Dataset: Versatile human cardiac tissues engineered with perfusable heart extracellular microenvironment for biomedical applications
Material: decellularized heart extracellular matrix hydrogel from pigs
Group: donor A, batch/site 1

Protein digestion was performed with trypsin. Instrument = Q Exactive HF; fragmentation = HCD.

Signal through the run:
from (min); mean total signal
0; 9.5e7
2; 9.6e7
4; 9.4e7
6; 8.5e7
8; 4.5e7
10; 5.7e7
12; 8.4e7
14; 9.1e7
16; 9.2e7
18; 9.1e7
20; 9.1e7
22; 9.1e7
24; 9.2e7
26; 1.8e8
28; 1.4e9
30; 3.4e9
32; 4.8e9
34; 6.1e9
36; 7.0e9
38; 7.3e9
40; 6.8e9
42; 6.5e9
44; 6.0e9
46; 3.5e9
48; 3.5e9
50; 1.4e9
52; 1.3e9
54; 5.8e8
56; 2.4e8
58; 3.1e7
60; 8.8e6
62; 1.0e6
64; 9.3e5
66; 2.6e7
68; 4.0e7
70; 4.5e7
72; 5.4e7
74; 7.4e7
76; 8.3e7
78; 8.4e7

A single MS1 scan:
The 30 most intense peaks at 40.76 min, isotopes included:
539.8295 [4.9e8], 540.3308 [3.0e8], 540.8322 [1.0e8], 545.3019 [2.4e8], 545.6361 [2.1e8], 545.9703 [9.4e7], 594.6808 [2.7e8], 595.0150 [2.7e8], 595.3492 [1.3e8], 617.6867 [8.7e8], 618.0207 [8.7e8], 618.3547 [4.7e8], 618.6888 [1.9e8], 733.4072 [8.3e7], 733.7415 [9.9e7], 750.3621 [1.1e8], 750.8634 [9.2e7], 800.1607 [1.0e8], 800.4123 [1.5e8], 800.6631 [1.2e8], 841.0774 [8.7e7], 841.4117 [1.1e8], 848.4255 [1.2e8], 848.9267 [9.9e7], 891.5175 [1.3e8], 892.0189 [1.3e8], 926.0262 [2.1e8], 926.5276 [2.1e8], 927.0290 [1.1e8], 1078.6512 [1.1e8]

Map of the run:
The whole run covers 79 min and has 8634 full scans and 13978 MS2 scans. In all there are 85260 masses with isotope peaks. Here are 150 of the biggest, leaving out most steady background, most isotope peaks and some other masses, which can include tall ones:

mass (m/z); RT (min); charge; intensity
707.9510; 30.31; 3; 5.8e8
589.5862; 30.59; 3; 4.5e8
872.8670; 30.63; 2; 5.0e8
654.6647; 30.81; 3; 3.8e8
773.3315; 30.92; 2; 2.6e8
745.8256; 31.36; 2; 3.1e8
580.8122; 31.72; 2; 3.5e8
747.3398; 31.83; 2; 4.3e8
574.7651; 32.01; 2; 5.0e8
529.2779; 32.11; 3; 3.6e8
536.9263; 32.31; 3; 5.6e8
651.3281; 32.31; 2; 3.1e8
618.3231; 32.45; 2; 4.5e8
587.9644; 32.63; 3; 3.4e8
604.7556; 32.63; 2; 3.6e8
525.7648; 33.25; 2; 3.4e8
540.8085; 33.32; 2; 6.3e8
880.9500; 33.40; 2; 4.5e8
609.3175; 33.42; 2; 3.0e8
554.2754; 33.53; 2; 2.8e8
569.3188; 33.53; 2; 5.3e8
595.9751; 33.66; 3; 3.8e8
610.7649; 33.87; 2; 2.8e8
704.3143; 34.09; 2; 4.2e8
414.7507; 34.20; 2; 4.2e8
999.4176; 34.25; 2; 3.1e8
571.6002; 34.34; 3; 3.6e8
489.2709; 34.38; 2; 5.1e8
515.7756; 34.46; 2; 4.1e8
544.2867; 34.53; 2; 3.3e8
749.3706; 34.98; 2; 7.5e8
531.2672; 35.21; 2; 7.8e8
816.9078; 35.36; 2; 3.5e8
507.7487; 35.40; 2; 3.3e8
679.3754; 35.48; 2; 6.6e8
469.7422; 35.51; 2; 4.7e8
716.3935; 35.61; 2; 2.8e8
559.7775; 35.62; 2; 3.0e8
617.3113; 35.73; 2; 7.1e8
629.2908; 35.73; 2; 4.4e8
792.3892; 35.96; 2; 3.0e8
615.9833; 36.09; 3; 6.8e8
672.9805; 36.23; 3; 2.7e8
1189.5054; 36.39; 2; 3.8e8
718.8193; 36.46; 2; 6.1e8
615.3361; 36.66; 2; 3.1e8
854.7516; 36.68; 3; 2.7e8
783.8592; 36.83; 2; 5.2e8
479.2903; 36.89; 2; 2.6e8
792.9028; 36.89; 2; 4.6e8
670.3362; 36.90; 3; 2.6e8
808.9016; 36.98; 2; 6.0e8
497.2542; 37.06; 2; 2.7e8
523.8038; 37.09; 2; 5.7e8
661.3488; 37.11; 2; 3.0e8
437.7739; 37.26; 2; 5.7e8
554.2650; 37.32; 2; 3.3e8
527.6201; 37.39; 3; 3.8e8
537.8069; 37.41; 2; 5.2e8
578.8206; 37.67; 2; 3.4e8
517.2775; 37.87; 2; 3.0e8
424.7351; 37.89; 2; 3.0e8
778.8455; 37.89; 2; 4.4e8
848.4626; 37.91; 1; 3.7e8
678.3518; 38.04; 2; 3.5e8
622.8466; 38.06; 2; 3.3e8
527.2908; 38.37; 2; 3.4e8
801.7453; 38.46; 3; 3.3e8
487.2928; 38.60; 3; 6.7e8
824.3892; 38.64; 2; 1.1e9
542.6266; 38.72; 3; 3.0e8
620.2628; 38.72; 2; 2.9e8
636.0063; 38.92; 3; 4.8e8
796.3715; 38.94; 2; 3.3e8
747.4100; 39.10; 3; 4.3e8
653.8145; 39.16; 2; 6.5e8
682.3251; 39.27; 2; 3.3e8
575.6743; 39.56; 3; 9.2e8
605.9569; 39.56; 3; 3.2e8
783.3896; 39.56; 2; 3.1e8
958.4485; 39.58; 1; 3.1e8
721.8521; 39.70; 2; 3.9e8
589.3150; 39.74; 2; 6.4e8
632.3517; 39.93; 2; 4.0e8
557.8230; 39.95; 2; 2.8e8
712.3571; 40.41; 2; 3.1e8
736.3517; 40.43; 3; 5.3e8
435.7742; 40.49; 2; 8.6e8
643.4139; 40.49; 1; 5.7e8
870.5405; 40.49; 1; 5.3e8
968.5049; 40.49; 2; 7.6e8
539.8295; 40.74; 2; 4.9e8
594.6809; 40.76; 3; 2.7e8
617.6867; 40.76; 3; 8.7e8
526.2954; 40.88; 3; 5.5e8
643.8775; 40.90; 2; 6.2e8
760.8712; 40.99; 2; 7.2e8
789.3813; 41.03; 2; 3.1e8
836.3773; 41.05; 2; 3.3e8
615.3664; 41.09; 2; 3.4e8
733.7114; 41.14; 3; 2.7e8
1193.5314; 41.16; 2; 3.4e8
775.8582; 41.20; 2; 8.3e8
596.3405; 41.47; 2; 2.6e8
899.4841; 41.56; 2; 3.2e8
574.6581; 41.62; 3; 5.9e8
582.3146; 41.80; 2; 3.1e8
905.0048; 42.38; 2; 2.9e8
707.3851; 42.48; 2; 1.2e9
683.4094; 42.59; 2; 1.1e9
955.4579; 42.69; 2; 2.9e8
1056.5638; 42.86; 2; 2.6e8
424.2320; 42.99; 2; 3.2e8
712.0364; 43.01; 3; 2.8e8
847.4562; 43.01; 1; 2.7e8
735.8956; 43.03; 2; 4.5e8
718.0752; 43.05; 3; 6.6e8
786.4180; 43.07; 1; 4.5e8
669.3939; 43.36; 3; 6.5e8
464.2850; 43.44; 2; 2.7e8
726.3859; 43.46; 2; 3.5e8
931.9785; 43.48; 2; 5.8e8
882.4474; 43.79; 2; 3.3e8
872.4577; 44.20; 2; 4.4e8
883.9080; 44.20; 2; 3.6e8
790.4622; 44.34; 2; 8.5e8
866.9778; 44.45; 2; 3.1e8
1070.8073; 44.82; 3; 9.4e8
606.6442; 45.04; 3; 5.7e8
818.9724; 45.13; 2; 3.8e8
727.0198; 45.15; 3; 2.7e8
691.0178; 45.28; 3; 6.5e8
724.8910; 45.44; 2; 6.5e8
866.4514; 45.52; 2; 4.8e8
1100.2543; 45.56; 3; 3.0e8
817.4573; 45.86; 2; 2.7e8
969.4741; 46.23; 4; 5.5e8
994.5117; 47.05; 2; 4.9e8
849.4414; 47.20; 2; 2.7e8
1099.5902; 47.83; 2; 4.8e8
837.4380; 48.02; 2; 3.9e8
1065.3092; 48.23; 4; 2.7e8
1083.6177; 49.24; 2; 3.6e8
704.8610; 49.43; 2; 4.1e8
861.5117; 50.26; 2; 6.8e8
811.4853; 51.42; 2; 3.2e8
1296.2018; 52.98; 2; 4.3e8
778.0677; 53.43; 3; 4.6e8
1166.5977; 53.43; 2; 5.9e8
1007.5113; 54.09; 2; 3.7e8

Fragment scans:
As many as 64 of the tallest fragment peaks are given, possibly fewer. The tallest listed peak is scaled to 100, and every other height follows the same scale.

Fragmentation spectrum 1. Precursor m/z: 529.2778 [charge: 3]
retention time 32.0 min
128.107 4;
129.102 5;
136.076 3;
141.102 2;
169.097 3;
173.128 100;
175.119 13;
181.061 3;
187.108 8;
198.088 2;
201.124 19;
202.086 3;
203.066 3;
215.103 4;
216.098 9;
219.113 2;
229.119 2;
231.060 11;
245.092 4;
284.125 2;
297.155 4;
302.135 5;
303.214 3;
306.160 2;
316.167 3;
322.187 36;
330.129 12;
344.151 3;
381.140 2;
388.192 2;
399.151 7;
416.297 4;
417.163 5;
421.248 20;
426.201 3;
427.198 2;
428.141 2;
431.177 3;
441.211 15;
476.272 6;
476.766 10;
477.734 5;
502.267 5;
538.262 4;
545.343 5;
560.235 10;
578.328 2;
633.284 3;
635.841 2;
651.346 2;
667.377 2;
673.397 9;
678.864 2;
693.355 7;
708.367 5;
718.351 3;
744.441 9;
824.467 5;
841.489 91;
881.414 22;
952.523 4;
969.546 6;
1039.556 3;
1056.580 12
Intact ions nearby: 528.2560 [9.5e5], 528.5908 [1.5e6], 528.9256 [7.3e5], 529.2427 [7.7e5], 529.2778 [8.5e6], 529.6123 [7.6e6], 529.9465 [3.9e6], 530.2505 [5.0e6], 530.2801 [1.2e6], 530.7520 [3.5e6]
Identified fragments: 175.119 [y(1)]; 303.214 [y(2)]; 416.297 [y(3)]; 545.343 [y(4)]; 673.397 [y(5)]; 744.441 [y(6)]; 841.489 [y(7)]; 421.248 [y(7)(2+)]; 969.546 [y(8)]; 1056.580 [y(9)]; 578.328 [y(10)(2+)]; 635.841 [y(11)(2+)]; 693.355 [y(12)(2+)]; 201.124 [b(2)]; 431.177 [b(4)]; 824.467 [y(7)-17]; 952.523 [y(8)-17]; 476.272 [y(8)-18(2+)]; 476.766 [y(8)-17(2+)]; 1039.556 [y(9)-17]; 173.128 [a(2)]; 141.102 [internal PA-28]; 169.097 [internal PA]; 187.108 [internal VS]; 198.088 [internal SQ-18]; 203.066 [internal DD-28]; 215.103 [internal DV]; 216.098 [internal SQ]; 229.119 [internal LD]; 231.060 [internal DD]; 284.125 [internal DVS-18]; 297.155 [internal QPA]; 302.135 [internal DVS]; 330.129 [internal DDV]; 417.163 [internal DDVS]; 426.201 [internal PAQE]; 667.377 [internal PAQELK]
Leading candidate: SLDDVSQPAQELKR
ID confidence: 0.99

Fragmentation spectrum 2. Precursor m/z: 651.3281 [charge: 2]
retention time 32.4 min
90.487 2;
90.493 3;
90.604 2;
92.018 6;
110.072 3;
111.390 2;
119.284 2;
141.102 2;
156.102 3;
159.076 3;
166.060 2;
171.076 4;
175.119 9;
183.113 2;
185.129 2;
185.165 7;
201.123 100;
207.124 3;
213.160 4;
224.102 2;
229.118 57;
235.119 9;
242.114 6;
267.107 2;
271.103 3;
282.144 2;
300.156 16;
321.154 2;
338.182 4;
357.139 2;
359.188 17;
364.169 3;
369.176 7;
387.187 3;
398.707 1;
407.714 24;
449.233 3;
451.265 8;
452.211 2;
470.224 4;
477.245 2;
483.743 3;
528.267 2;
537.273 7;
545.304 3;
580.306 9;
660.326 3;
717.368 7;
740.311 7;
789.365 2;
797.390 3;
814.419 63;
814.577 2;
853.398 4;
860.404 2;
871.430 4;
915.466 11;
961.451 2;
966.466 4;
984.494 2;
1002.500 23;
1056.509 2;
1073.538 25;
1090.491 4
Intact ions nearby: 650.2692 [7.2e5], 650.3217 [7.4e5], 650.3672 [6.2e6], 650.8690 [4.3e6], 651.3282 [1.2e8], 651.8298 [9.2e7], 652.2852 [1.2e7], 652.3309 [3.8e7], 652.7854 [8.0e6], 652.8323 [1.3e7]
Identified fragments: 175.119 [y(1)]; 338.182 [y(2)]; 451.265 [y(3)]; 580.306 [y(4)]; 717.368 [y(5)]; 359.188 [y(5)(2+)]; 814.419 [y(6)]; 407.714 [y(6)(2+)]; 915.466 [y(7)]; 1002.500 [y(8)]; 1073.538 [y(9)]; 537.273 [y(9)(2+)]; 229.118 [b(2)]; 300.156 [b(3)]; 387.187 [b(4)]; 321.154 [y(2)-17]; 797.390 [y(6)-17]; 398.707 [y(6)-18(2+)]; 449.233 [y(7)-18(2+)]; 984.494 [y(8)-18]; 1056.509 [y(9)-17]; 528.267 [y(9)-18(2+)]; 282.144 [b(3)-18]; 369.176 [b(4)-18]; 470.224 [b(5)-18]; 201.123 [a(2)]; 159.076 [internal AS]; 185.129 [internal IA]; 207.124 [internal PH-28]; 235.119 [internal PH]; 267.107 [internal HE]; 477.245 [internal PHEL]; 110.072 [immonium H]
Leading candidate: DIASTPHELYR
ID confidence: 0.99

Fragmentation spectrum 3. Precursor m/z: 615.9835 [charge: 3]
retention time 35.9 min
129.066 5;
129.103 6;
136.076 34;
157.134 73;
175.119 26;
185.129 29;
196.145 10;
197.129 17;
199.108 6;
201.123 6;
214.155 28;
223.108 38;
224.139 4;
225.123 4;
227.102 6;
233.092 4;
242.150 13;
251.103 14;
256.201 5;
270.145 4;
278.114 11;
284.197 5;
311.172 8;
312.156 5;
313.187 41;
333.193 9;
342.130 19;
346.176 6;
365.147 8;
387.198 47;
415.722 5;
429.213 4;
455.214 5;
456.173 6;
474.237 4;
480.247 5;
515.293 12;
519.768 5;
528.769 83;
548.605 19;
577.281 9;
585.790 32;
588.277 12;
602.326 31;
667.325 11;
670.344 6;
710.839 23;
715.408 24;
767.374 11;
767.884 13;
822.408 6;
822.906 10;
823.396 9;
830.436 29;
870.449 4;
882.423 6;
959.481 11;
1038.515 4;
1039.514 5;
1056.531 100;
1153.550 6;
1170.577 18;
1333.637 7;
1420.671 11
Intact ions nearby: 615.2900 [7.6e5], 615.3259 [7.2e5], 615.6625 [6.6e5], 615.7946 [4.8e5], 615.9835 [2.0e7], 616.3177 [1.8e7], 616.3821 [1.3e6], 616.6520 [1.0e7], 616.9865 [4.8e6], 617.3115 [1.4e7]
Identified fragments: 175.119 [y(1)]; 387.198 [y(3)]; 515.293 [y(4)]; 602.326 [y(5)]; 715.408 [y(6)]; 830.436 [y(7)]; 415.722 [y(7)(2+)]; 959.481 [y(8)]; 480.247 [y(8)(2+)]; 1056.531 [y(9)]; 528.769 [y(9)(2+)]; 1170.577 [y(10)]; 585.790 [y(10)(2+)]; 1333.637 [y(11)]; 667.325 [y(11)(2+)]; 1420.671 [y(12)]; 710.839 [y(12)(2+)]; 767.374 [y(13)(2+)]; 185.129 [b(2)]; 313.187 [b(3)]; 1038.515 [y(9)-18]; 1039.514 [y(9)-17]; 519.768 [y(9)-18(2+)]; 1153.550 [y(10)-17]; 577.281 [y(10)-17(2+)]; 822.408 [y(14)-18(2+)]; 157.134 [a(2)]; 199.108 [internal PE-28]; 201.123 [internal IS]; 214.155 [internal IQ-28]; 223.108 [internal SY-28]; 227.102 [internal PE]; 233.092 [internal SY-18]; 242.150 [internal IQ]; 251.103 [internal SY]; 278.114 [internal YN]; 342.130 [internal PED]; 365.147 [internal SYN]; 455.214 [internal PEDL]; 456.173 [internal NPED]; 670.344 [internal PEDLSK]; 136.076 [immonium Y]; 822.906 [y(14)-18(2+) 13C]
Leading candidate: AIQISYNPEDLSKPDR
ID confidence: 0.99

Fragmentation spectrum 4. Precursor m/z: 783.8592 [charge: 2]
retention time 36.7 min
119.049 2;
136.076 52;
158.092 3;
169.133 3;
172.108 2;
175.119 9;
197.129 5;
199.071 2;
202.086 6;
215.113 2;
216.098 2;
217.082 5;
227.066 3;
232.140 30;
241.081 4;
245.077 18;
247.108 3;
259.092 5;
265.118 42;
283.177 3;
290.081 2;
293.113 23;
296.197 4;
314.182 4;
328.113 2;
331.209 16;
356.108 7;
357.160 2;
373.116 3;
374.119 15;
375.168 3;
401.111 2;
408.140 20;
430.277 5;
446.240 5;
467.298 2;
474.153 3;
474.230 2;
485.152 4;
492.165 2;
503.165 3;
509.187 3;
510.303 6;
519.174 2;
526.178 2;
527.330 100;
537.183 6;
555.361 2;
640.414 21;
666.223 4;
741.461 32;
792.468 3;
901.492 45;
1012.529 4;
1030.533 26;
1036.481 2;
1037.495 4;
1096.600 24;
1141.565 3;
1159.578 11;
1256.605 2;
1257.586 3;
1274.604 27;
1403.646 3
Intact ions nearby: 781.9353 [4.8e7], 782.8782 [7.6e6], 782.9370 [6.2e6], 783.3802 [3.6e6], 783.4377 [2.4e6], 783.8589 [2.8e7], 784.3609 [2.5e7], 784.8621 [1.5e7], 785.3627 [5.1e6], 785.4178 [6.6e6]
Identified fragments: 175.119 [y(1)]; 232.140 [y(2)]; 331.209 [y(3)]; 430.277 [y(4)]; 527.330 [y(5)]; 640.414 [y(6)]; 741.461 [y(7)]; 901.492 [y(8)]; 1030.533 [y(9)]; 1159.578 [y(10)]; 1274.604 [y(11)]; 1403.646 [y(12)]; 293.113 [b(2)]; 408.140 [b(3)]; 537.183 [b(4)]; 666.223 [b(5)]; 158.092 [y(1)-17]; 215.113 [y(2)-17]; 314.182 [y(3)-17]; 510.303 [y(5)-17]; 1012.529 [y(9)-18]; 1141.565 [y(10)-18]; 1256.605 [y(11)-18]; 1257.586 [y(11)-17]; 519.174 [b(4)-18]; 265.118 [a(2)]; 509.187 [a(4)]; 169.133 [internal PV-28]; 197.129 [internal PV]; 217.082 [internal ED-28]; 227.066 [internal ED-18]; 241.081 [internal EE-18]; 245.077 [internal ED]; 259.092 [internal EE]; 290.081 [internal EC(+57.02)]; 296.197 [internal PVV]; 356.108 [internal EDE-18]; 357.160 [internal C(+57.02)TL-18]; 374.119 [internal EDE]; 375.168 [internal C(+57.02)TL]; 503.165 [internal EDEE]; 136.076 [immonium Y]
Leading candidate: YEDEEC(+57.02)TLPVVGR
ID confidence: 0.99

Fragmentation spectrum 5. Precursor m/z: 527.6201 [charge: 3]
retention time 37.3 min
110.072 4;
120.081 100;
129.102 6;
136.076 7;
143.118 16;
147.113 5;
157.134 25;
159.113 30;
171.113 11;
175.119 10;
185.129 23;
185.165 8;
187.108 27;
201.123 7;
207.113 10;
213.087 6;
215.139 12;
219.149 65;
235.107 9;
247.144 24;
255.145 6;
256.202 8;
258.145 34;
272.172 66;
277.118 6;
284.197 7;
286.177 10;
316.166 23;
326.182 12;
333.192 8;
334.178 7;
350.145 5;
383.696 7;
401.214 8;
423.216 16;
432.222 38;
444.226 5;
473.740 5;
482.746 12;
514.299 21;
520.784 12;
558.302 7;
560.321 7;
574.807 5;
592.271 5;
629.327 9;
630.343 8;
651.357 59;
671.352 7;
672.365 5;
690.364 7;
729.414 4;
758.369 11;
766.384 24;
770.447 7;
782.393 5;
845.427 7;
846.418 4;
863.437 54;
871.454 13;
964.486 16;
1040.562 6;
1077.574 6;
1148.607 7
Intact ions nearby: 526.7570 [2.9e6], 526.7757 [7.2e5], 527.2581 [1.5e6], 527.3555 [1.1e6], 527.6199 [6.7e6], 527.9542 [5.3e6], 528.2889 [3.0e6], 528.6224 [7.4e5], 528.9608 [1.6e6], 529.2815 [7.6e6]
Identified fragments: 175.119 [y(1)]; 272.172 [y(2)]; 401.214 [y(3)]; 514.299 [y(4)]; 651.357 [y(5)]; 326.182 [y(5)(2+)]; 766.384 [y(6)]; 383.696 [y(6)(2+)]; 863.437 [y(7)]; 432.222 [y(7)(2+)]; 964.486 [y(8)]; 482.746 [y(8)(2+)]; 1077.574 [y(9)]; 1148.607 [y(10)]; 574.807 [y(10)(2+)]; 247.144 [b(2)]; 334.178 [b(3)]; 255.145 [y(2)-17]; 845.427 [y(7)-18]; 846.418 [y(7)-17]; 423.216 [y(7)-18(2+)]; 473.740 [y(8)-18(2+)]; 316.166 [b(3)-18]; 219.149 [a(2)]; 143.118 [internal VA-28]; 157.134 [internal AI-28]; 159.113 [internal SV-28]; 171.113 [internal VA]; 185.129 [internal AI]; 187.108 [internal SV]; 207.113 [internal FS-28]; 213.087 [internal PD]; 215.139 [internal IT]; 235.107 [internal FS]; 258.145 [internal SVA]; 284.197 [internal VAI]; 286.177 [internal AIT]; 350.145 [internal PDH]; 592.271 [internal PDHLE]; 110.072 [immonium H]; 120.081 [immonium F]
Leading candidate: VFSVAITPDHLEPR
ID confidence: 0.99

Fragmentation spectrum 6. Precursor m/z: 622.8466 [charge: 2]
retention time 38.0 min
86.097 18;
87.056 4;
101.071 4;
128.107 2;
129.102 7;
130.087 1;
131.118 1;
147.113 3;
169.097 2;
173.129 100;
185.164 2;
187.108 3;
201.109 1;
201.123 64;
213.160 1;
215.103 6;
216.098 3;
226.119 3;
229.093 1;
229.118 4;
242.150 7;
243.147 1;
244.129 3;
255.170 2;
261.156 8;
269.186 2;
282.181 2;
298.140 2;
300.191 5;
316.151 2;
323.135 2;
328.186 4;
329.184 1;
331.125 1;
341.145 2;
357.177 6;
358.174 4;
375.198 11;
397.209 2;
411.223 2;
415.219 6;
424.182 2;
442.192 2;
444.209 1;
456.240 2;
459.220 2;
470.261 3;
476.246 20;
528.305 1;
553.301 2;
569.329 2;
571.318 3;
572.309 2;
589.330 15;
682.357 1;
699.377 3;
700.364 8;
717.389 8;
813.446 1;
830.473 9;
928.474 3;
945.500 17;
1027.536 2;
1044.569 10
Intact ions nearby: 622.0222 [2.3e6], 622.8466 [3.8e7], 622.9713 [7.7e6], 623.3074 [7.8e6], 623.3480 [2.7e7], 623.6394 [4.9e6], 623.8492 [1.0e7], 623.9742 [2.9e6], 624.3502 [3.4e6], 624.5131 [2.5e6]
Identified fragments: 147.113 [y(1)]; 261.156 [y(2)]; 375.198 [y(3)]; 476.246 [y(4)]; 589.330 [y(5)]; 717.389 [y(6)]; 830.473 [y(7)]; 945.500 [y(8)]; 1044.569 [y(9)]; 201.123 [b(2)]; 300.191 [b(3)]; 415.219 [b(4)]; 528.305 [b(5)]; 129.102 [y(1)-18]; 130.087 [y(1)-17]; 243.147 [y(2)-18]; 244.129 [y(2)-17]; 358.174 [y(3)-17]; 459.220 [y(4)-17]; 571.318 [y(5)-18]; 572.309 [y(5)-17]; 699.377 [y(6)-18]; 700.364 [y(6)-17]; 813.446 [y(7)-17]; 928.474 [y(8)-17]; 1027.536 [y(9)-17]; 282.181 [b(3)-18]; 397.209 [b(4)-18]; 173.129 [a(2)]; 185.164 [internal LV-28]; 187.108 [internal VD-28]; 213.160 [internal LV]; 215.103 [internal VD]; 216.098 [internal TN]; 229.093 [internal NN]; 229.118 [internal DL]; 242.150 [internal LQ]; 328.186 [internal LVD]; 329.184 [internal LTN]; 357.177 [internal DLQ]; 470.261 [internal DLQL]; 86.097 [immonium L/I]; 87.056 [immonium N]; 101.071 [immonium Q]
Leading candidate: SLVDLQLTNNK
ID confidence: 0.99

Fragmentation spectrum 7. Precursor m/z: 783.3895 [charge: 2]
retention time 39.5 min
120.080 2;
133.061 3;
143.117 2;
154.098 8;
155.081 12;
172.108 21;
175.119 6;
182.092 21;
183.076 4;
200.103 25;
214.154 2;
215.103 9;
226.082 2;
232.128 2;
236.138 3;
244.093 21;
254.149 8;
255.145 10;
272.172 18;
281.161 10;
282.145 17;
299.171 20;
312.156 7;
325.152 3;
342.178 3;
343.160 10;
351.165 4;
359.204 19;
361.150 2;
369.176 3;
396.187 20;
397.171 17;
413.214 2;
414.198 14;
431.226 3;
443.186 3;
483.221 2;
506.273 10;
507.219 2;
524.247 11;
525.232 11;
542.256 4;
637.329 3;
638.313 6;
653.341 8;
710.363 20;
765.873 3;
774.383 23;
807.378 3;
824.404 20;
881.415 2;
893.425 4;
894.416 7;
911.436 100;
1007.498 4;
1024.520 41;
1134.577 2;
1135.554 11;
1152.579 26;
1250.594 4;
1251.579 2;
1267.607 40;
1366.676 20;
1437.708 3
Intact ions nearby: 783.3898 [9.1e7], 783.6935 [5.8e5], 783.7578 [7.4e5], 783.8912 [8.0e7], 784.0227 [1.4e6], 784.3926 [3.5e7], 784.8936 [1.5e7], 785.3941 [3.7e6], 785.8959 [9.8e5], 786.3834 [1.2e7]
Identified fragments: 175.119 [y(1)]; 272.172 [y(2)]; 359.204 [y(3)]; 506.273 [y(4)]; 653.341 [y(5)]; 710.363 [y(6)]; 824.404 [y(7)]; 911.436 [y(8)]; 1024.520 [y(9)]; 1152.579 [y(10)]; 1267.607 [y(11)]; 1366.676 [y(12)]; 1437.708 [y(13)]; 200.103 [b(2)]; 299.171 [b(3)]; 414.198 [b(4)]; 542.256 [b(5)]; 255.145 [y(2)-17]; 342.178 [y(3)-17]; 807.378 [y(7)-17]; 893.425 [y(8)-18]; 894.416 [y(8)-17]; 1007.498 [y(9)-17]; 1134.577 [y(10)-18]; 1135.554 [y(10)-17]; 182.092 [b(2)-18]; 183.076 [b(2)-17]; 281.161 [b(3)-18]; 282.145 [b(3)-17]; 396.187 [b(4)-18]; 397.171 [b(4)-17]; 524.247 [b(5)-18]; 525.232 [b(5)-17]; 637.329 [b(6)-18]; 638.313 [b(6)-17]; 172.108 [a(2)]; 774.383 [prec-18(2+)]; 215.103 [internal VD]; 244.093 [internal DQ]; 343.160 [internal VDQ]; 120.080 [immonium F]
Leading candidate: QAVDQISNGFFSPR
ID confidence: 0.99

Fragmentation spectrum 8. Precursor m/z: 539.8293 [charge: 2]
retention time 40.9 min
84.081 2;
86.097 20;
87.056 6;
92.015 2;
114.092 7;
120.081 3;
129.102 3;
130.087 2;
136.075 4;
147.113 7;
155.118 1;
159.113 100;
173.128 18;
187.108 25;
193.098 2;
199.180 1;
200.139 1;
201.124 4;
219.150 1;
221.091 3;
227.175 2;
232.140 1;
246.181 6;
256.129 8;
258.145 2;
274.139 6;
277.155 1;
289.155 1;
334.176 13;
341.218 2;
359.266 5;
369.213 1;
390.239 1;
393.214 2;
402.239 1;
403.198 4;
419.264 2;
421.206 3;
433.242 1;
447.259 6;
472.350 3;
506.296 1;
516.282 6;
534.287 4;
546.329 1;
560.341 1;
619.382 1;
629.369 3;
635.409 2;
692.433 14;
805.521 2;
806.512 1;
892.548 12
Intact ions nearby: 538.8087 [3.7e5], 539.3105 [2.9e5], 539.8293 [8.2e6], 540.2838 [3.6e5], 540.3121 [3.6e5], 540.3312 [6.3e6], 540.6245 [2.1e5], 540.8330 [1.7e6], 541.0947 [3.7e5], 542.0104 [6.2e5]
Identified fragments: 147.113 [y(1)]; 246.181 [y(2)]; 359.266 [y(3)]; 472.350 [y(4)]; 635.409 [y(5)]; 692.433 [y(6)]; 805.521 [y(7)]; 892.548 [y(8)]; 187.108 [b(2)]; 274.139 [b(3)]; 129.102 [y(1)-18]; 130.087 [y(1)-17]; 256.129 [b(3)-18]; 369.213 [b(4)-18]; 159.113 [a(2)]; 173.128 [internal SI-28]; 193.098 [internal GY-28]; 199.180 [internal LL-28]; 201.124 [internal SI]; 221.091 [internal GY]; 227.175 [internal LL]; 258.145 [internal SIG]; 277.155 [internal YL]; 334.176 [internal IGY]; 390.239 [internal YLL]; 421.206 [internal SIGY]; 447.259 [internal IGYL]; 84.081 [immonium K-17]; 86.097 [immonium L/I]; 136.075 [immonium Y]
Leading candidate: SVSIGYLLVK
ID confidence: 0.99

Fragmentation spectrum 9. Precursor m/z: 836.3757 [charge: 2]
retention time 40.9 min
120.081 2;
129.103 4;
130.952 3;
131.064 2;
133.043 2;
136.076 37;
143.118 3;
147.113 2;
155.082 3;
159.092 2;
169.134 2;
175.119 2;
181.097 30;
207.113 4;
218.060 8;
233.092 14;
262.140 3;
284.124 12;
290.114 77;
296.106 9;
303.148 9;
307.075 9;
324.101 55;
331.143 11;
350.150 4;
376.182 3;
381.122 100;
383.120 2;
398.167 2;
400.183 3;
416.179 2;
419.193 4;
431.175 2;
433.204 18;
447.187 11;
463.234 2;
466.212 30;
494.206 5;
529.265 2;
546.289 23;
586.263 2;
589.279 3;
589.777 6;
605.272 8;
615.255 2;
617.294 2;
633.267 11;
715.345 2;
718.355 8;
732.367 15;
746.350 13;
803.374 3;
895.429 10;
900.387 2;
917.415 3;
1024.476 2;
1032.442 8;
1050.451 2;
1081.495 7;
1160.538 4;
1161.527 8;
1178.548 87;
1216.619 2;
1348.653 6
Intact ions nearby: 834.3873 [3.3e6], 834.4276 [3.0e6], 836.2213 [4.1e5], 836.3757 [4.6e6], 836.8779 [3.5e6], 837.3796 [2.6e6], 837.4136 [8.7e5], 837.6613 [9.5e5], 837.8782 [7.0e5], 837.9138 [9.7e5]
Identified fragments: 147.113 [y(1)]; 262.140 [y(2)]; 376.182 [y(3)]; 433.204 [y(4)]; 546.289 [y(5)]; 732.367 [y(6)]; 895.429 [y(7)]; 1024.476 [y(8)]; 1081.495 [y(9)]; 1178.548 [y(10)]; 589.777 [y(10)(2+)]; 1348.653 [y(12)]; 324.101 [b(2)]; 381.122 [b(3)]; 494.206 [b(4)]; 129.103 [y(1)-18]; 416.179 [y(4)-17]; 529.265 [y(5)-17]; 715.345 [y(6)-17]; 1160.538 [y(10)-18]; 1161.527 [y(10)-17]; 296.106 [a(2)]; 466.212 [a(4)]; 155.082 [internal PG]; 218.060 [internal C(+57.02)G]; 284.124 [internal PGE]; 331.143 [internal C(+57.02)GI]; 350.150 [internal YW]; 400.183 [internal LGND]; 447.187 [internal PGEY]; 463.234 [internal YWL]; 633.267 [internal PGEYW]; 746.350 [internal PGEYWL]; 133.043 [immonium C(cam)]; 136.076 [immonium Y]; 159.092 [immonium W]
Leading candidate: YC(+57.02)GIPGEYWLGNDK
ID confidence: 0.99

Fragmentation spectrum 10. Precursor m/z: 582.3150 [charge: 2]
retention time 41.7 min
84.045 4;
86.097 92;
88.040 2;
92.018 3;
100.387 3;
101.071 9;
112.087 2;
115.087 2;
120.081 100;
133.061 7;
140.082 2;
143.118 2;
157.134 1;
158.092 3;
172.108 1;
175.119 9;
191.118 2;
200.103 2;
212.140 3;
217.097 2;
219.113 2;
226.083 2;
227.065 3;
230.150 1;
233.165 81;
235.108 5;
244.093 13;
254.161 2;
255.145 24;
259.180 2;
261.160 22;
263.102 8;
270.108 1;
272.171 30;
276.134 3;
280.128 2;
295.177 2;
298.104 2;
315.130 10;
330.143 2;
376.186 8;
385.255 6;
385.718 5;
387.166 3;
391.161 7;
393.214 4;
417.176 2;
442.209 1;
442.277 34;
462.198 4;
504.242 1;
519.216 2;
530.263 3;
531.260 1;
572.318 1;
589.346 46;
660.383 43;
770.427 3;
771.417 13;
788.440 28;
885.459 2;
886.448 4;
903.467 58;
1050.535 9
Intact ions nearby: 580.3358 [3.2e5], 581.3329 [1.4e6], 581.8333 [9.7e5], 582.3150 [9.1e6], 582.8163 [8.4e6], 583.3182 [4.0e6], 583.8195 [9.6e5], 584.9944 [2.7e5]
Identified fragments: 175.119 [y(1)]; 272.171 [y(2)]; 385.255 [y(3)]; 442.277 [y(4)]; 589.346 [y(5)]; 295.177 [y(5)(2+)]; 660.383 [y(6)]; 788.440 [y(7)]; 903.467 [y(8)]; 1050.535 [y(9)]; 261.160 [b(2)]; 376.186 [b(3)]; 504.242 [b(4)]; 158.092 [y(1)-17]; 254.161 [y(2)-18]; 255.145 [y(2)-17]; 572.318 [y(5)-17]; 771.417 [y(7)-17]; 885.459 [y(8)-18]; 886.448 [y(8)-17]; 233.165 [a(2)]; 172.108 [internal QA-28]; 191.118 [internal AF-28]; 200.103 [internal QA]; 219.113 [internal AF]; 235.108 [internal FD-28]; 244.093 [internal DQ]; 263.102 [internal FD]; 276.134 [internal AFG]; 315.130 [internal DQA]; 391.161 [internal FDQ]; 462.198 [internal FDQA]; 84.045 [immonium Q-17]; 86.097 [immonium L/I]; 88.040 [immonium D]; 101.071 [immonium Q]; 112.087 [immonium R-17]; 120.081 [immonium F]
Leading candidate: LFDQAFGLPR
ID confidence: 0.99

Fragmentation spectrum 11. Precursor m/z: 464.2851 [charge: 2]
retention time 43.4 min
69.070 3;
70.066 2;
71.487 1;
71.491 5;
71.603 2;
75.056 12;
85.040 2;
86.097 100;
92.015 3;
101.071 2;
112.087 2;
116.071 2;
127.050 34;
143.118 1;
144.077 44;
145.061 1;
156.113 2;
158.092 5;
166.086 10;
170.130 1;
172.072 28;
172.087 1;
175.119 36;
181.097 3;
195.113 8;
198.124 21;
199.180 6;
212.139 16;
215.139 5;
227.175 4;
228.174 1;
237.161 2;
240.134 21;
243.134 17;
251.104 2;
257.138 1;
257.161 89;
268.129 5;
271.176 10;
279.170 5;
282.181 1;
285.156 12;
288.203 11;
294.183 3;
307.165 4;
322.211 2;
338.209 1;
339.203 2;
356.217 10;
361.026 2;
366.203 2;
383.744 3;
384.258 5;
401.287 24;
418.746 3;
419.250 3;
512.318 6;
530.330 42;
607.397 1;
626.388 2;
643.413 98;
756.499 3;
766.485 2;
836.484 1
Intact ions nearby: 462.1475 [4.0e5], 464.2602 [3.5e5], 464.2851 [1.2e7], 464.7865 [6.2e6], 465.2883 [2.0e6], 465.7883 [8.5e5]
Identified fragments: 175.119 [y(1)]; 288.203 [y(2)]; 401.287 [y(3)]; 530.330 [y(4)]; 643.413 [y(5)]; 322.211 [y(5)(2+)]; 756.499 [y(6)]; 172.072 [b(2)]; 285.156 [b(3)]; 158.092 [y(1)-17]; 271.176 [y(2)-17]; 384.258 [y(3)-17]; 512.318 [y(4)-18]; 626.388 [y(5)-17]; 268.129 [b(3)-17]; 144.077 [a(2)]; 257.161 [a(3)]; 199.180 [internal LL-28]; 215.139 [internal LE-28]; 227.175 [internal LL]; 243.134 [internal LE]; 338.209 [internal LLE-18]; 356.217 [internal LLE]; 86.097 [immonium L/I]; 112.087 [immonium R-17]
Leading candidate: GNLLELLR
ID confidence: 0.99

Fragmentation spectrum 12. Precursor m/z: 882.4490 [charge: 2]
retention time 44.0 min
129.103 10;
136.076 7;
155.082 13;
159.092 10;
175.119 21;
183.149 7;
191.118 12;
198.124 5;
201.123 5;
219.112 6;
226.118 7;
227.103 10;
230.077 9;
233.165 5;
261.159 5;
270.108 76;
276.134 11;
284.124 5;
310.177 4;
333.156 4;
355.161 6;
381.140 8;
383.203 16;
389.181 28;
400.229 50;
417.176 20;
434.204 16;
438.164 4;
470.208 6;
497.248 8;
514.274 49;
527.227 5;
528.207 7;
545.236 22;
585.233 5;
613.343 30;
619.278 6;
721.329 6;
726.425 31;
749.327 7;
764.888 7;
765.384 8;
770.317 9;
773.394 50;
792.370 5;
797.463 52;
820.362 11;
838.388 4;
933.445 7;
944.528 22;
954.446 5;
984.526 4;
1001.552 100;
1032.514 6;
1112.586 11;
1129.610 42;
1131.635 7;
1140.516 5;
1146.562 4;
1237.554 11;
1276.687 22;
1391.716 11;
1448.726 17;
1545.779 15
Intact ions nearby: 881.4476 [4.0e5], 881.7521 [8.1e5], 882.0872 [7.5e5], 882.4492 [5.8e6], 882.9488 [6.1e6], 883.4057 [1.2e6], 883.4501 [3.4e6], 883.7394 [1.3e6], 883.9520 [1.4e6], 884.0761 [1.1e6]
Identified fragments: 175.119 [y(1)]; 400.229 [y(3)]; 514.274 [y(4)]; 613.343 [y(5)]; 726.425 [y(6)]; 797.463 [y(7)]; 944.528 [y(8)]; 1001.552 [y(9)]; 1129.610 [y(10)]; 1276.687 [y(11)]; 1391.716 [y(12)]; 1448.726 [y(13)]; 1545.779 [y(14)]; 773.394 [y(14)(2+)]; 219.112 [b(2)]; 820.362 [b(8)]; 383.203 [y(3)-17]; 497.248 [y(4)-17]; 984.526 [y(9)-17]; 1112.586 [y(10)-17]; 470.208 [b(5)-18]; 191.118 [a(2)]; 792.370 [a(8)]; 155.082 [internal PG]; 198.124 [internal PQ-28]; 226.118 [internal PQ]; 270.108 [internal PGD]; 276.134 [internal FQ]; 333.156 [internal FQG]; 417.176 [internal PGDF]; 545.236 [internal PGDFQ]
Leading candidate: FAPGDFQGFALVNPQR
ID confidence: 0.99

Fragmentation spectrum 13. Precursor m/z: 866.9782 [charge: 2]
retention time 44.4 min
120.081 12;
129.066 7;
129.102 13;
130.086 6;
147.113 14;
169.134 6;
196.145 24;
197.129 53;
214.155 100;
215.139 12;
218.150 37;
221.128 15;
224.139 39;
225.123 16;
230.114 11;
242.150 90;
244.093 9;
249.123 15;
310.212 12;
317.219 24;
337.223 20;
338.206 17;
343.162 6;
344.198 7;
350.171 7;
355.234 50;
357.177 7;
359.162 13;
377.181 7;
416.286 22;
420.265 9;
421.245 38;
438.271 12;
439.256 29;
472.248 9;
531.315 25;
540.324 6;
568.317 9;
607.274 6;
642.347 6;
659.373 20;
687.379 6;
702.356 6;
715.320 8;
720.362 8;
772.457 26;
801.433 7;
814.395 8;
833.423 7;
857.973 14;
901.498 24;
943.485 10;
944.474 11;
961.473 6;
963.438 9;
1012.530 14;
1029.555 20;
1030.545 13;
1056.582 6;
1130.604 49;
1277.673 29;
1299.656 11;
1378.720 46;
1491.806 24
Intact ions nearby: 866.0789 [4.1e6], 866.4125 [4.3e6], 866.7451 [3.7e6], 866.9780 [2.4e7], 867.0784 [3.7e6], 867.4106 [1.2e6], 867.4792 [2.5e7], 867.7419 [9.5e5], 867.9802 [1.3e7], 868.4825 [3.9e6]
Identified fragments: 147.113 [y(1)]; 218.150 [y(2)]; 317.219 [y(3)]; 416.286 [y(4)]; 531.315 [y(5)]; 659.373 [y(6)]; 772.457 [y(7)]; 901.498 [y(8)]; 1029.555 [y(9)]; 1130.604 [y(10)]; 1277.673 [y(11)]; 1378.720 [y(12)]; 1491.806 [y(13)]; 242.150 [b(2)]; 355.234 [b(3)]; 129.102 [y(1)-18]; 130.086 [y(1)-17]; 642.347 [y(6)-17]; 1012.530 [y(9)-17]; 224.139 [b(2)-18]; 225.123 [b(2)-17]; 337.223 [b(3)-18]; 338.206 [b(3)-17]; 438.271 [b(4)-18]; 439.256 [b(4)-17]; 943.485 [b(8)-18]; 944.474 [b(8)-17]; 1056.582 [b(9)-18]; 1299.656 [b(11)-18]; 214.155 [a(2)]; 857.973 [prec-18(2+)]; 197.129 [internal IT-18]; 215.139 [internal IT]; 221.128 [internal TF-28]; 230.114 [internal TQ]; 244.093 [internal QD]; 249.123 [internal TF]; 343.162 [internal QDV]; 350.171 [internal TFT]; 357.177 [internal LQD]; 377.181 [internal FTQ]; 120.081 [immonium F]
Leading candidate: QLITFTQELQDVVAK
ID confidence: 0.99

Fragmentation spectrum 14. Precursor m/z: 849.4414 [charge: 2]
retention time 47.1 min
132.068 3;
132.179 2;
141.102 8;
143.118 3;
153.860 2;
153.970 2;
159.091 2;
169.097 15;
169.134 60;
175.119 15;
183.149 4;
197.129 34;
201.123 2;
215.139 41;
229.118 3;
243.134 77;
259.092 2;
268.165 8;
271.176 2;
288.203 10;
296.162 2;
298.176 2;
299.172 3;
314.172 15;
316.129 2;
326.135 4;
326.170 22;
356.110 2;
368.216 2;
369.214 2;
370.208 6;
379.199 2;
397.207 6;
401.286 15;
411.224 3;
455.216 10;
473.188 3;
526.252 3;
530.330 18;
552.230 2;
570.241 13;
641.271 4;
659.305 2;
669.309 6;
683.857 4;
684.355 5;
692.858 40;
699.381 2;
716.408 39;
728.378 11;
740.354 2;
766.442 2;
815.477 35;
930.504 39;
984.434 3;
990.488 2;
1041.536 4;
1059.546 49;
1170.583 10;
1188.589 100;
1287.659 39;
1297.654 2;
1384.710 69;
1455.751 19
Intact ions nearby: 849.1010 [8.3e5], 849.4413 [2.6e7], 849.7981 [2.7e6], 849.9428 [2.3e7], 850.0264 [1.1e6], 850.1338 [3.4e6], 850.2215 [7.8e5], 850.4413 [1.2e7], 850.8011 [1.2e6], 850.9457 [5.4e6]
Identified fragments: 175.119 [y(1)]; 288.203 [y(2)]; 401.286 [y(3)]; 530.330 [y(4)]; 716.408 [y(5)]; 815.477 [y(6)]; 930.504 [y(7)]; 1059.546 [y(8)]; 1188.589 [y(9)]; 1287.659 [y(10)]; 1384.710 [y(11)]; 692.858 [y(11)(2+)]; 1455.751 [y(12)]; 728.378 [y(12)(2+)]; 243.134 [b(2)]; 314.172 [b(3)]; 411.224 [b(4)]; 271.176 [y(2)-17]; 699.381 [y(5)-17]; 1041.536 [y(8)-18]; 1170.583 [y(9)-18]; 683.857 [y(11)-18(2+)]; 296.162 [b(3)-18]; 215.139 [a(2)]; 141.102 [internal AP-28]; 169.097 [internal AP]; 169.134 [internal PV-28]; 197.129 [internal PV]; 201.123 [internal VE-28]; 229.118 [internal VE]; 259.092 [internal EE]; 268.165 [internal APV]; 316.129 [internal WE]; 326.170 [internal PVE]; 397.207 [internal EAPV]; 455.216 [internal PVEE]; 473.188 [internal VEED]; 570.241 [internal PVEED]; 669.309 [internal PVEEDV]; 159.091 [immonium W]; 684.355 [y(11)-18(2+) 13C]
Leading candidate: LEAPVEEDVWEILR
ID confidence: 0.99

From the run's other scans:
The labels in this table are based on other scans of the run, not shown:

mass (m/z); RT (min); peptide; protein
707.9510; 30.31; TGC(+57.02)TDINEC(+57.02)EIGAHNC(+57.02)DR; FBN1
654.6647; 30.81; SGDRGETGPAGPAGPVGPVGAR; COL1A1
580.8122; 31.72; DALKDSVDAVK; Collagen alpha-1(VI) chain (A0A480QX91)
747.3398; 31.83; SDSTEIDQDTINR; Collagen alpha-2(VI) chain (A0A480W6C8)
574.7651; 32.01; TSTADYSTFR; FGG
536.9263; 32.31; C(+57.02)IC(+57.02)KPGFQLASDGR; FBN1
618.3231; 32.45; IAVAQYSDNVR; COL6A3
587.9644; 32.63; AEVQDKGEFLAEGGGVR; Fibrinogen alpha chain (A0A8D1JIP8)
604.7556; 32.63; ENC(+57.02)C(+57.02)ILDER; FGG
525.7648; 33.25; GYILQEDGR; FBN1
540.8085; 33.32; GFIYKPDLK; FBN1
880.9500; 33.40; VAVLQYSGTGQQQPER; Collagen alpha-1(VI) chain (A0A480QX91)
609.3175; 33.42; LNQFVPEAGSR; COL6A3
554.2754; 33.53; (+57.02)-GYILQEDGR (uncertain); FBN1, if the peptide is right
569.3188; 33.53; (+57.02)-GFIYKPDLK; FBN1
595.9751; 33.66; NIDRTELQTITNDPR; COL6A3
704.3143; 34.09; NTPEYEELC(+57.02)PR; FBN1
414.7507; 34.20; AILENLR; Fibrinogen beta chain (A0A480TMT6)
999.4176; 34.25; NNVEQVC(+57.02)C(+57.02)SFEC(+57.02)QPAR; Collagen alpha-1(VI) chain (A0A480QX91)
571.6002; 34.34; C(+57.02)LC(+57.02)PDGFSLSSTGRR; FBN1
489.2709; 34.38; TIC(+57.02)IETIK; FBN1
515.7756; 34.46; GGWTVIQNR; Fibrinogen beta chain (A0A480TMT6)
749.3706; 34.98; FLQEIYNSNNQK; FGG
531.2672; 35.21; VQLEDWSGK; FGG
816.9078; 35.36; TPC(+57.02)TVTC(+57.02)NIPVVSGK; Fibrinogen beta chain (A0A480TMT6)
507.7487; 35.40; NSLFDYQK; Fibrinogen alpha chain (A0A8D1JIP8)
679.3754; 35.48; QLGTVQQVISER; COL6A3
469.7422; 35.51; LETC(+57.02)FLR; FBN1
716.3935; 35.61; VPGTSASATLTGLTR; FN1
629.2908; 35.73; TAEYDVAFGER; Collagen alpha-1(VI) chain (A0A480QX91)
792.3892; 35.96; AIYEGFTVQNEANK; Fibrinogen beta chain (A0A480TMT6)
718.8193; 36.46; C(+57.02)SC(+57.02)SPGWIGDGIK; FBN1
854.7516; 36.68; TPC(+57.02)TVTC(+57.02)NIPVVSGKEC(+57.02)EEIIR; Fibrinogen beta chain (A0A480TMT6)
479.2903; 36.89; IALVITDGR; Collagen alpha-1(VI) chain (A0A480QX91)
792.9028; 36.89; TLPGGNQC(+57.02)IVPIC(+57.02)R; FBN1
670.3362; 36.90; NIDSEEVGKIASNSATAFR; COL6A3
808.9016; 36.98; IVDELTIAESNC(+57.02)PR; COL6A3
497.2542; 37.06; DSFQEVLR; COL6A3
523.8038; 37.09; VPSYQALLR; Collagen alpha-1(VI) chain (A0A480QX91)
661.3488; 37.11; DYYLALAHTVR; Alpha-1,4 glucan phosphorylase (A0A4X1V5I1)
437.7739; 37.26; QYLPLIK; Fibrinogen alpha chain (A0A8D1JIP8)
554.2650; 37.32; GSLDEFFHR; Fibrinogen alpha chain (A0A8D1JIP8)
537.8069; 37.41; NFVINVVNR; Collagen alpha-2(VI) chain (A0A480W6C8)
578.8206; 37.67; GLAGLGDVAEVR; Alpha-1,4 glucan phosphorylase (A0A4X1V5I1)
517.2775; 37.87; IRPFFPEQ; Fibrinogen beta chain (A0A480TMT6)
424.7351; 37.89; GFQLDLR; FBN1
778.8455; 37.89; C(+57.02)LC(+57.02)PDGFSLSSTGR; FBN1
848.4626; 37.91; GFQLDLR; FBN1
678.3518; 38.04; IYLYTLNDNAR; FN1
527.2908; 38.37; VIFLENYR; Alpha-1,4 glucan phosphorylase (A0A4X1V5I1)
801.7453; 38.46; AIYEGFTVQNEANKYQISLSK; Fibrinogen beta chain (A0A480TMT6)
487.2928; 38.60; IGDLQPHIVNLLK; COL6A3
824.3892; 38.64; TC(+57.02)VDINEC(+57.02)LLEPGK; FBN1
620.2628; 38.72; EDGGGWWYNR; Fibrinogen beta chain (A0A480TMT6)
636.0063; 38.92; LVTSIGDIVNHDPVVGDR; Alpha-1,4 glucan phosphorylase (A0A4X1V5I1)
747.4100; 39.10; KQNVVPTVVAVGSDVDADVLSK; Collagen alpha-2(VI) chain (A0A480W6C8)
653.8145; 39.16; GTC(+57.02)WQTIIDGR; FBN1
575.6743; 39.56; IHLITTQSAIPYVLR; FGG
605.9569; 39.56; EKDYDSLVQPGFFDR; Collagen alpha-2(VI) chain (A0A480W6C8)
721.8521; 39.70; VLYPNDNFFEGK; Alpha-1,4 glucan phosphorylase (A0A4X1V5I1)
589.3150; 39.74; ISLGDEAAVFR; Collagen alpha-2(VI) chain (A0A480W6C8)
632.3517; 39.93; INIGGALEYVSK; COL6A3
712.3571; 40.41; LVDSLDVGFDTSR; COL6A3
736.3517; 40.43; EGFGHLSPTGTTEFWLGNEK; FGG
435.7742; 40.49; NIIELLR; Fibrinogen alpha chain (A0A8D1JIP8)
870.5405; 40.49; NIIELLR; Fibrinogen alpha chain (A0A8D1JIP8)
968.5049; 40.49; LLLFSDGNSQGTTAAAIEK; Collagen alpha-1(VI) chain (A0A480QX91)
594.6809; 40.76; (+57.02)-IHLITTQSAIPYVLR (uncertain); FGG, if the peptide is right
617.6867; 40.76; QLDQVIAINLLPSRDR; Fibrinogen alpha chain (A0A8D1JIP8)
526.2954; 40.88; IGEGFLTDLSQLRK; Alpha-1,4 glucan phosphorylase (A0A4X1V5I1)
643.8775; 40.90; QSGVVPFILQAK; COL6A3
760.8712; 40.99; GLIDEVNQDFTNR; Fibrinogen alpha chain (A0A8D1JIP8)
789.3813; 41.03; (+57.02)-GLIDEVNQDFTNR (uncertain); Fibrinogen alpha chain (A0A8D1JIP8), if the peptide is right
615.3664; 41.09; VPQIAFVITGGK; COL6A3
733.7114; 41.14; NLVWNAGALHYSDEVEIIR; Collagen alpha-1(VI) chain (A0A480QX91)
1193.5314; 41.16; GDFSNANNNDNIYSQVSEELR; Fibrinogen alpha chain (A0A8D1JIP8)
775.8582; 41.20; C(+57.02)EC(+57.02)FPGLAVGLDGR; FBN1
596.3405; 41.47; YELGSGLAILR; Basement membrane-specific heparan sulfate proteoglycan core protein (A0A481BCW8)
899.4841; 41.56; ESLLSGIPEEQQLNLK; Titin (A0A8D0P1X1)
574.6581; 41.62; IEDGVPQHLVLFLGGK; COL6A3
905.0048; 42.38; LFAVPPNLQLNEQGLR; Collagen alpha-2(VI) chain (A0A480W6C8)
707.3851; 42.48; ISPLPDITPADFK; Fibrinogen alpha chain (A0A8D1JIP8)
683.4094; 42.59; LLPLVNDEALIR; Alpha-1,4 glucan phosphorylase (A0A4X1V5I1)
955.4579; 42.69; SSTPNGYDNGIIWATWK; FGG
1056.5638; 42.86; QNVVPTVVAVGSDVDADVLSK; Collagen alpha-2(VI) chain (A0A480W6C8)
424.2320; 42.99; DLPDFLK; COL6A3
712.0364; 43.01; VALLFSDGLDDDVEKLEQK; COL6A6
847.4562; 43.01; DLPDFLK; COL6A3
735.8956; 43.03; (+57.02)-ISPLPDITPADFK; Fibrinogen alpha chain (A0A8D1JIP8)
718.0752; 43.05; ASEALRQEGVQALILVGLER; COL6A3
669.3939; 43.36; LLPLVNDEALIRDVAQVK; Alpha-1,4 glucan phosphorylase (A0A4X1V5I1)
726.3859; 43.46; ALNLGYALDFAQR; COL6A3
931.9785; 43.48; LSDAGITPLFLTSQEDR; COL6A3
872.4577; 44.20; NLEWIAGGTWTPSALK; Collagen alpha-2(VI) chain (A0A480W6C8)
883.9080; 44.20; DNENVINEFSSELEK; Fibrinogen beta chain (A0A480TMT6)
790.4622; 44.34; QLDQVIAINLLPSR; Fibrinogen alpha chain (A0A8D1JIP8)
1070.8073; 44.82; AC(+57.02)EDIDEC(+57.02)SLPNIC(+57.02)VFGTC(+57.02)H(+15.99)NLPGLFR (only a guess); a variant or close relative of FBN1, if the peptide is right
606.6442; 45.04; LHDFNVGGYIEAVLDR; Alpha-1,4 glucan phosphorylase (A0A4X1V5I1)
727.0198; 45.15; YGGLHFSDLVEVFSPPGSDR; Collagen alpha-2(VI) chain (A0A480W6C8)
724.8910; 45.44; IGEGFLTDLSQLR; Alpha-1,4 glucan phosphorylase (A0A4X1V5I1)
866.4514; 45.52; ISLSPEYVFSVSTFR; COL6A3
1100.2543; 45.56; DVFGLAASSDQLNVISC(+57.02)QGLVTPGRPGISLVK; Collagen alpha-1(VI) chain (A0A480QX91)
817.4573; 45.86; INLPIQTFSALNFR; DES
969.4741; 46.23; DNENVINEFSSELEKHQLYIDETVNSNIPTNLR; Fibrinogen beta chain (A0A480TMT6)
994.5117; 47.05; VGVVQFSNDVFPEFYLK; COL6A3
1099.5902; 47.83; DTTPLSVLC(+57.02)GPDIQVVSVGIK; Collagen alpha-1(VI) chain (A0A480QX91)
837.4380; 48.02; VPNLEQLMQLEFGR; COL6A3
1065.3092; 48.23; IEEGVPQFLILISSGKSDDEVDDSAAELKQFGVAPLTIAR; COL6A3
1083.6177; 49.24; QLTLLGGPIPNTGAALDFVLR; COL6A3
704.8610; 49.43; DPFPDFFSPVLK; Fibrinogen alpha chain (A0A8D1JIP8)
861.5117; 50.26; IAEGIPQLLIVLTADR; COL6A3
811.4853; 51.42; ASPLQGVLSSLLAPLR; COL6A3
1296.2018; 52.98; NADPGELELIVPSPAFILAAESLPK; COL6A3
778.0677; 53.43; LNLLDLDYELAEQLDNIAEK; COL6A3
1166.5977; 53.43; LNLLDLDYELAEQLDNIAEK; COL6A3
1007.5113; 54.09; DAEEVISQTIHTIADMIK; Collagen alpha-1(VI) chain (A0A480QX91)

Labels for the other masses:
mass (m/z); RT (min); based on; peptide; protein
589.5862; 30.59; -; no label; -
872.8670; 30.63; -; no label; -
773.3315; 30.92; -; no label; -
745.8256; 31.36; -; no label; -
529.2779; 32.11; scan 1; SLDDVSQPAQELKR; a variant or close relative of COL6A3
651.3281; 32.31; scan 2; DIASTPHELYR; Collagen alpha-2(VI) chain (A0A480W6C8)
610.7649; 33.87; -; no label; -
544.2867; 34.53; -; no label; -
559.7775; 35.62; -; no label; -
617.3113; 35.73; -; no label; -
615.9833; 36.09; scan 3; AIQISYNPEDLSKPDR; FGG
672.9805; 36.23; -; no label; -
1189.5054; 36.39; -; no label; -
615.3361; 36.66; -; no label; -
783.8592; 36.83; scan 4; YEDEEC(+57.02)TLPVVGR; FBN1
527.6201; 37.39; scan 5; VFSVAITPDHLEPR; Collagen alpha-1(VI) chain (A0A480QX91)
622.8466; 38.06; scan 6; SLVDLQLTNNK; LUM
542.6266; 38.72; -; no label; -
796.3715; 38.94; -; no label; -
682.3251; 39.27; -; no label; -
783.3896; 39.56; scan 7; QAVDQISNGFFSPR; Alpha-1,4 glucan phosphorylase (A0A4X1V5I1)
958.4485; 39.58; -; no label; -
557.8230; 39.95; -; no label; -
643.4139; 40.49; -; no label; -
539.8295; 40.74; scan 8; SVSIGYLLVK; COL4A2
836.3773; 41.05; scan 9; YC(+57.02)GIPGEYWLGNDK; Fibrinogen beta chain (A0A480TMT6)
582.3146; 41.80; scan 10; LFDQAFGLPR; HSPB1
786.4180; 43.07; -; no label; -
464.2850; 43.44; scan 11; GNLLELLR; a variant or close relative of Fibrinogen alpha chain (A0A8D1JIP8)
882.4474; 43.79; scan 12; FAPGDFQGFALVNPQR; Basement membrane-specific heparan sulfate proteoglycan core protein (A0A481BCW8)
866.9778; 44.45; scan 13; QLITFTQELQDVVAK; Titin (A0A8D0P1X1)
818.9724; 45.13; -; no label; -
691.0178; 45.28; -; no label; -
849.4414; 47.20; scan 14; LEAPVEEDVWEILR; Myosin-binding protein C, cardiac-type (A0A8D0VYE9)

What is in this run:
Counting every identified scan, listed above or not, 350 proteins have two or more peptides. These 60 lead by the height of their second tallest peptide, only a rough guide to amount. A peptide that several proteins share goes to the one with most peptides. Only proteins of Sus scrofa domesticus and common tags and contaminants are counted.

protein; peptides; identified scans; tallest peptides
Fibrillin-1 (FBN1, Q9TV36); 106; 331; 1.1e9 9.4e8 8.3e8
Fibrinogen alpha chain (A0A8D1JIP8); 46; 175; 1.2e9 8.7e8 8.6e8
Fibrinogen gamma chain (FGG, A0A8D1JIK3); 25; 108; 9.2e8 7.8e8 7.5e8
Collagen alpha-3(VI) chain (COL6A3, A0A8D0XST9); 164; 683; 9.6e8 6.8e8 6.7e8
Alpha-1,4 glucan phosphorylase (A0A4X1V5I1); 75; 243; 1.1e9 6.5e8 6.5e8
Collagen alpha-2(VI) chain (A0A480W6C8); 26; 117; 7.0e8 6.4e8 5.2e8
Collagen alpha-1(VI) chain (A0A480QX91); 43; 284; 7.6e8 5.7e8 4.8e8
Fibrinogen beta chain (A0A480TMT6); 42; 136; 5.5e8 4.2e8 4.1e8
Titin (A0A8D0P1X1); 943; 1502; 3.2e8 3.1e8 2.5e8
Fibronectin (FN1, A0A8D1VDG8); 66; 152; 3.5e8 2.8e8 2.1e8
Basement membrane-specific heparan sulfate proteoglycan core protein (A0A481BCW8); 139; 348; 3.3e8 2.6e8 2.1e8
Collagen type IV alpha 2 chain (COL4A2, A0A8D1VPA3); 24; 50; 4.9e8 2.4e8 2.3e8
Heat shock protein beta-1 (HSPB1, Q5S1U1); 7; 18; 3.1e8 2.3e8 9.4e7
Desmin (DES, P02540); 28; 67; 2.7e8 2.2e8 1.9e8
Myosin-binding protein C, cardiac-type (A0A8D0VYE9); 52; 90; 2.7e8 2.1e8 1.8e8
LIM domain binding 3 (A0A4X1VGV3); 22; 60; 2.3e8 2.1e8 1.6e8
Actin, alpha skeletal muscle (ACTA1, P68137); 13; 23; 2.3e8 2.0e8 1.6e8
Protein-glutamine gamma-glutamyltransferase 2 (TGM2, A0A0B8RZZ6); 34; 58; 1.7e8 1.7e8 1.6e8
Myosin-7 (MYH7, P79293); 70; 132; 1.8e8 1.6e8 1.6e8
Laminin subunit gamma-1 (LAMC1, A0A8D0REQ7); 49; 88; 1.5e8 1.5e8 9.2e7
Lumican (LUM, A0A8D1H059); 11; 28; 3.3e8 1.4e8 1.1e8
Desmoplakin (DSP, A0A8D1A3U5); 68; 100; 1.9e8 1.1e8 5.1e7
Collagen type VI alpha 6 chain (COL6A6, A0A8D1BDC1); 51; 89; 2.8e8 1.1e8 8.0e7
Alpha2 chain of type I collagen (COL1A2, A0A1S7J1Y9); 20; 26; 1.7e8 1.1e8 8.0e7
Alpha1 chain of type I collagen (COL1A1, A0A1S7J210); 23; 39; 3.8e8 1.0e8 4.2e7
PDZ and LIM domain 5 (PDLIM5, A0A8D1KNL1); 16; 36; 2.4e8 1.0e8 5.1e7
Periostin (POSTN, A0A8D1DPX1); 18; 34; 1.7e8 9.9e7 5.3e7
Heat shock protein beta-6 (HSPB6, A0A4X1TIY7); 8; 23; 1.6e8 9.5e7 5.9e7
F-actin cross-linking protein (ACTN2, F1RHL9); 42; 62; 1.1e8 9.0e7 7.5e7
Troponin T, cardiac muscle (Tnnt2, H8WGD3); 10; 22; 1.0e8 8.7e7 7.7e7
Filamin-C isoform b (A0A480U5F8); 41; 54; 1.7e8 8.5e7 6.4e7
Sorbin and SH3 domain containing 2 (A0A8D1EKN5); 29; 53; 1.7e8 8.4e7 6.8e7
Fibulin-5 (A0A480VMY9); 5; 9; 1.3e8 8.0e7 6.7e7
Plasminogen (PLG, P06867); 30; 48; 8.0e7 7.9e7 7.3e7
Homer protein homolog 1 (HOMER1, A0A8D1RL89); 4; 4; 1.3e8 7.9e7 9.0e6
AHNAK nucleoprotein (AHNAK, A0ABB5UP96); 34; 46; 9.7e7 7.6e7 4.1e7
Eukaryotic translation elongation factor 1 alpha 2 (EEF1A2, A0A8D0T428); 15; 22; 2.1e8 7.6e7 4.5e7
Titin (A0A480SN35); 85; 140; 8.3e7 7.3e7 7.0e7
Collagen type IV alpha 1 chain (COL4A1, A0A8D1P524); 14; 46; 2.4e8 7.3e7 5.1e7
Laminin subunit beta 2 (A0A8D1VWC1); 52; 75; 1.2e8 7.2e7 7.0e7
Four and a half LIM domains 2 (A0A8D0RCU1); 17; 31; 1.1e8 7.0e7 4.3e7
Spectrin alpha chain, non-erythrocytic 1 (SPTAN1, A0A8D1ZZX4); 41; 56; 1.0e8 6.7e7 4.7e7
Nidogen-1 (A0A8D0Z7S0); 20; 35; 8.8e7 6.7e7 6.4e7
Myozenin 2 (A0A4X1V397); 13; 34; 9.6e7 6.6e7 5.1e7
Tubulin alpha-1B chain (TUBA1B, Q2XVP4); 17; 30; 1.8e8 6.6e7 5.7e7
Laminin subunit alpha-2 (A0A8D1EP26); 47; 65; 6.8e7 6.4e7 3.9e7
Laminin subunit alpha-5 (A0A480MW82); 57; 72; 1.0e8 6.3e7 6.3e7
Hemoglobin subunit beta (HBB, P02067); 8; 12; 8.5e7 6.3e7 5.8e7
Plectin (A0A480MMV1); 110; 145; 1.2e8 6.2e7 6.0e7
Alpha-crystallin B chain (CRYAB, Q7M2W6); 15; 28; 8.2e7 6.2e7 4.7e7
Sorbin and SH3 domain-containing protein 1 isoform X1 (A0A481AWR3); 29; 43; 7.5e7 6.1e7 6.1e7
Transforming growth factor-beta-induced protein ig-h3 (TGFBI, O11780); 21; 77; 1.8e8 6.0e7 4.4e7
glycogenin glucosyltransferase (A0A480PWJ1); 7; 9; 1.0e8 5.7e7 2.8e7
Nidogen-2 (NID2, A0A8D0Y467); 27; 42; 8.3e7 5.6e7 4.9e7
Plakophilin-2 (A0A8D1DS23); 13; 24; 7.5e7 5.5e7 4.9e7
Nebulette isoform 1 (A0A480EV78); 21; 31; 6.9e7 5.4e7 4.9e7
Dystrophin (DMD, Q5GN48); 61; 80; 8.7e7 5.3e7 5.0e7
Myosin light chain 3 (MYL3, A0A8D1E7N7); 10; 12; 7.5e7 5.3e7 2.7e7
Programmed cell death protein 5 (PDCD5, A0A8D1FFN3); 3; 5; 6.2e7 5.2e7 2.8e7
EMILIN-2 (EMILIN2, A0A8D0YT50); 17; 29; 7.1e7 5.1e7 3.4e7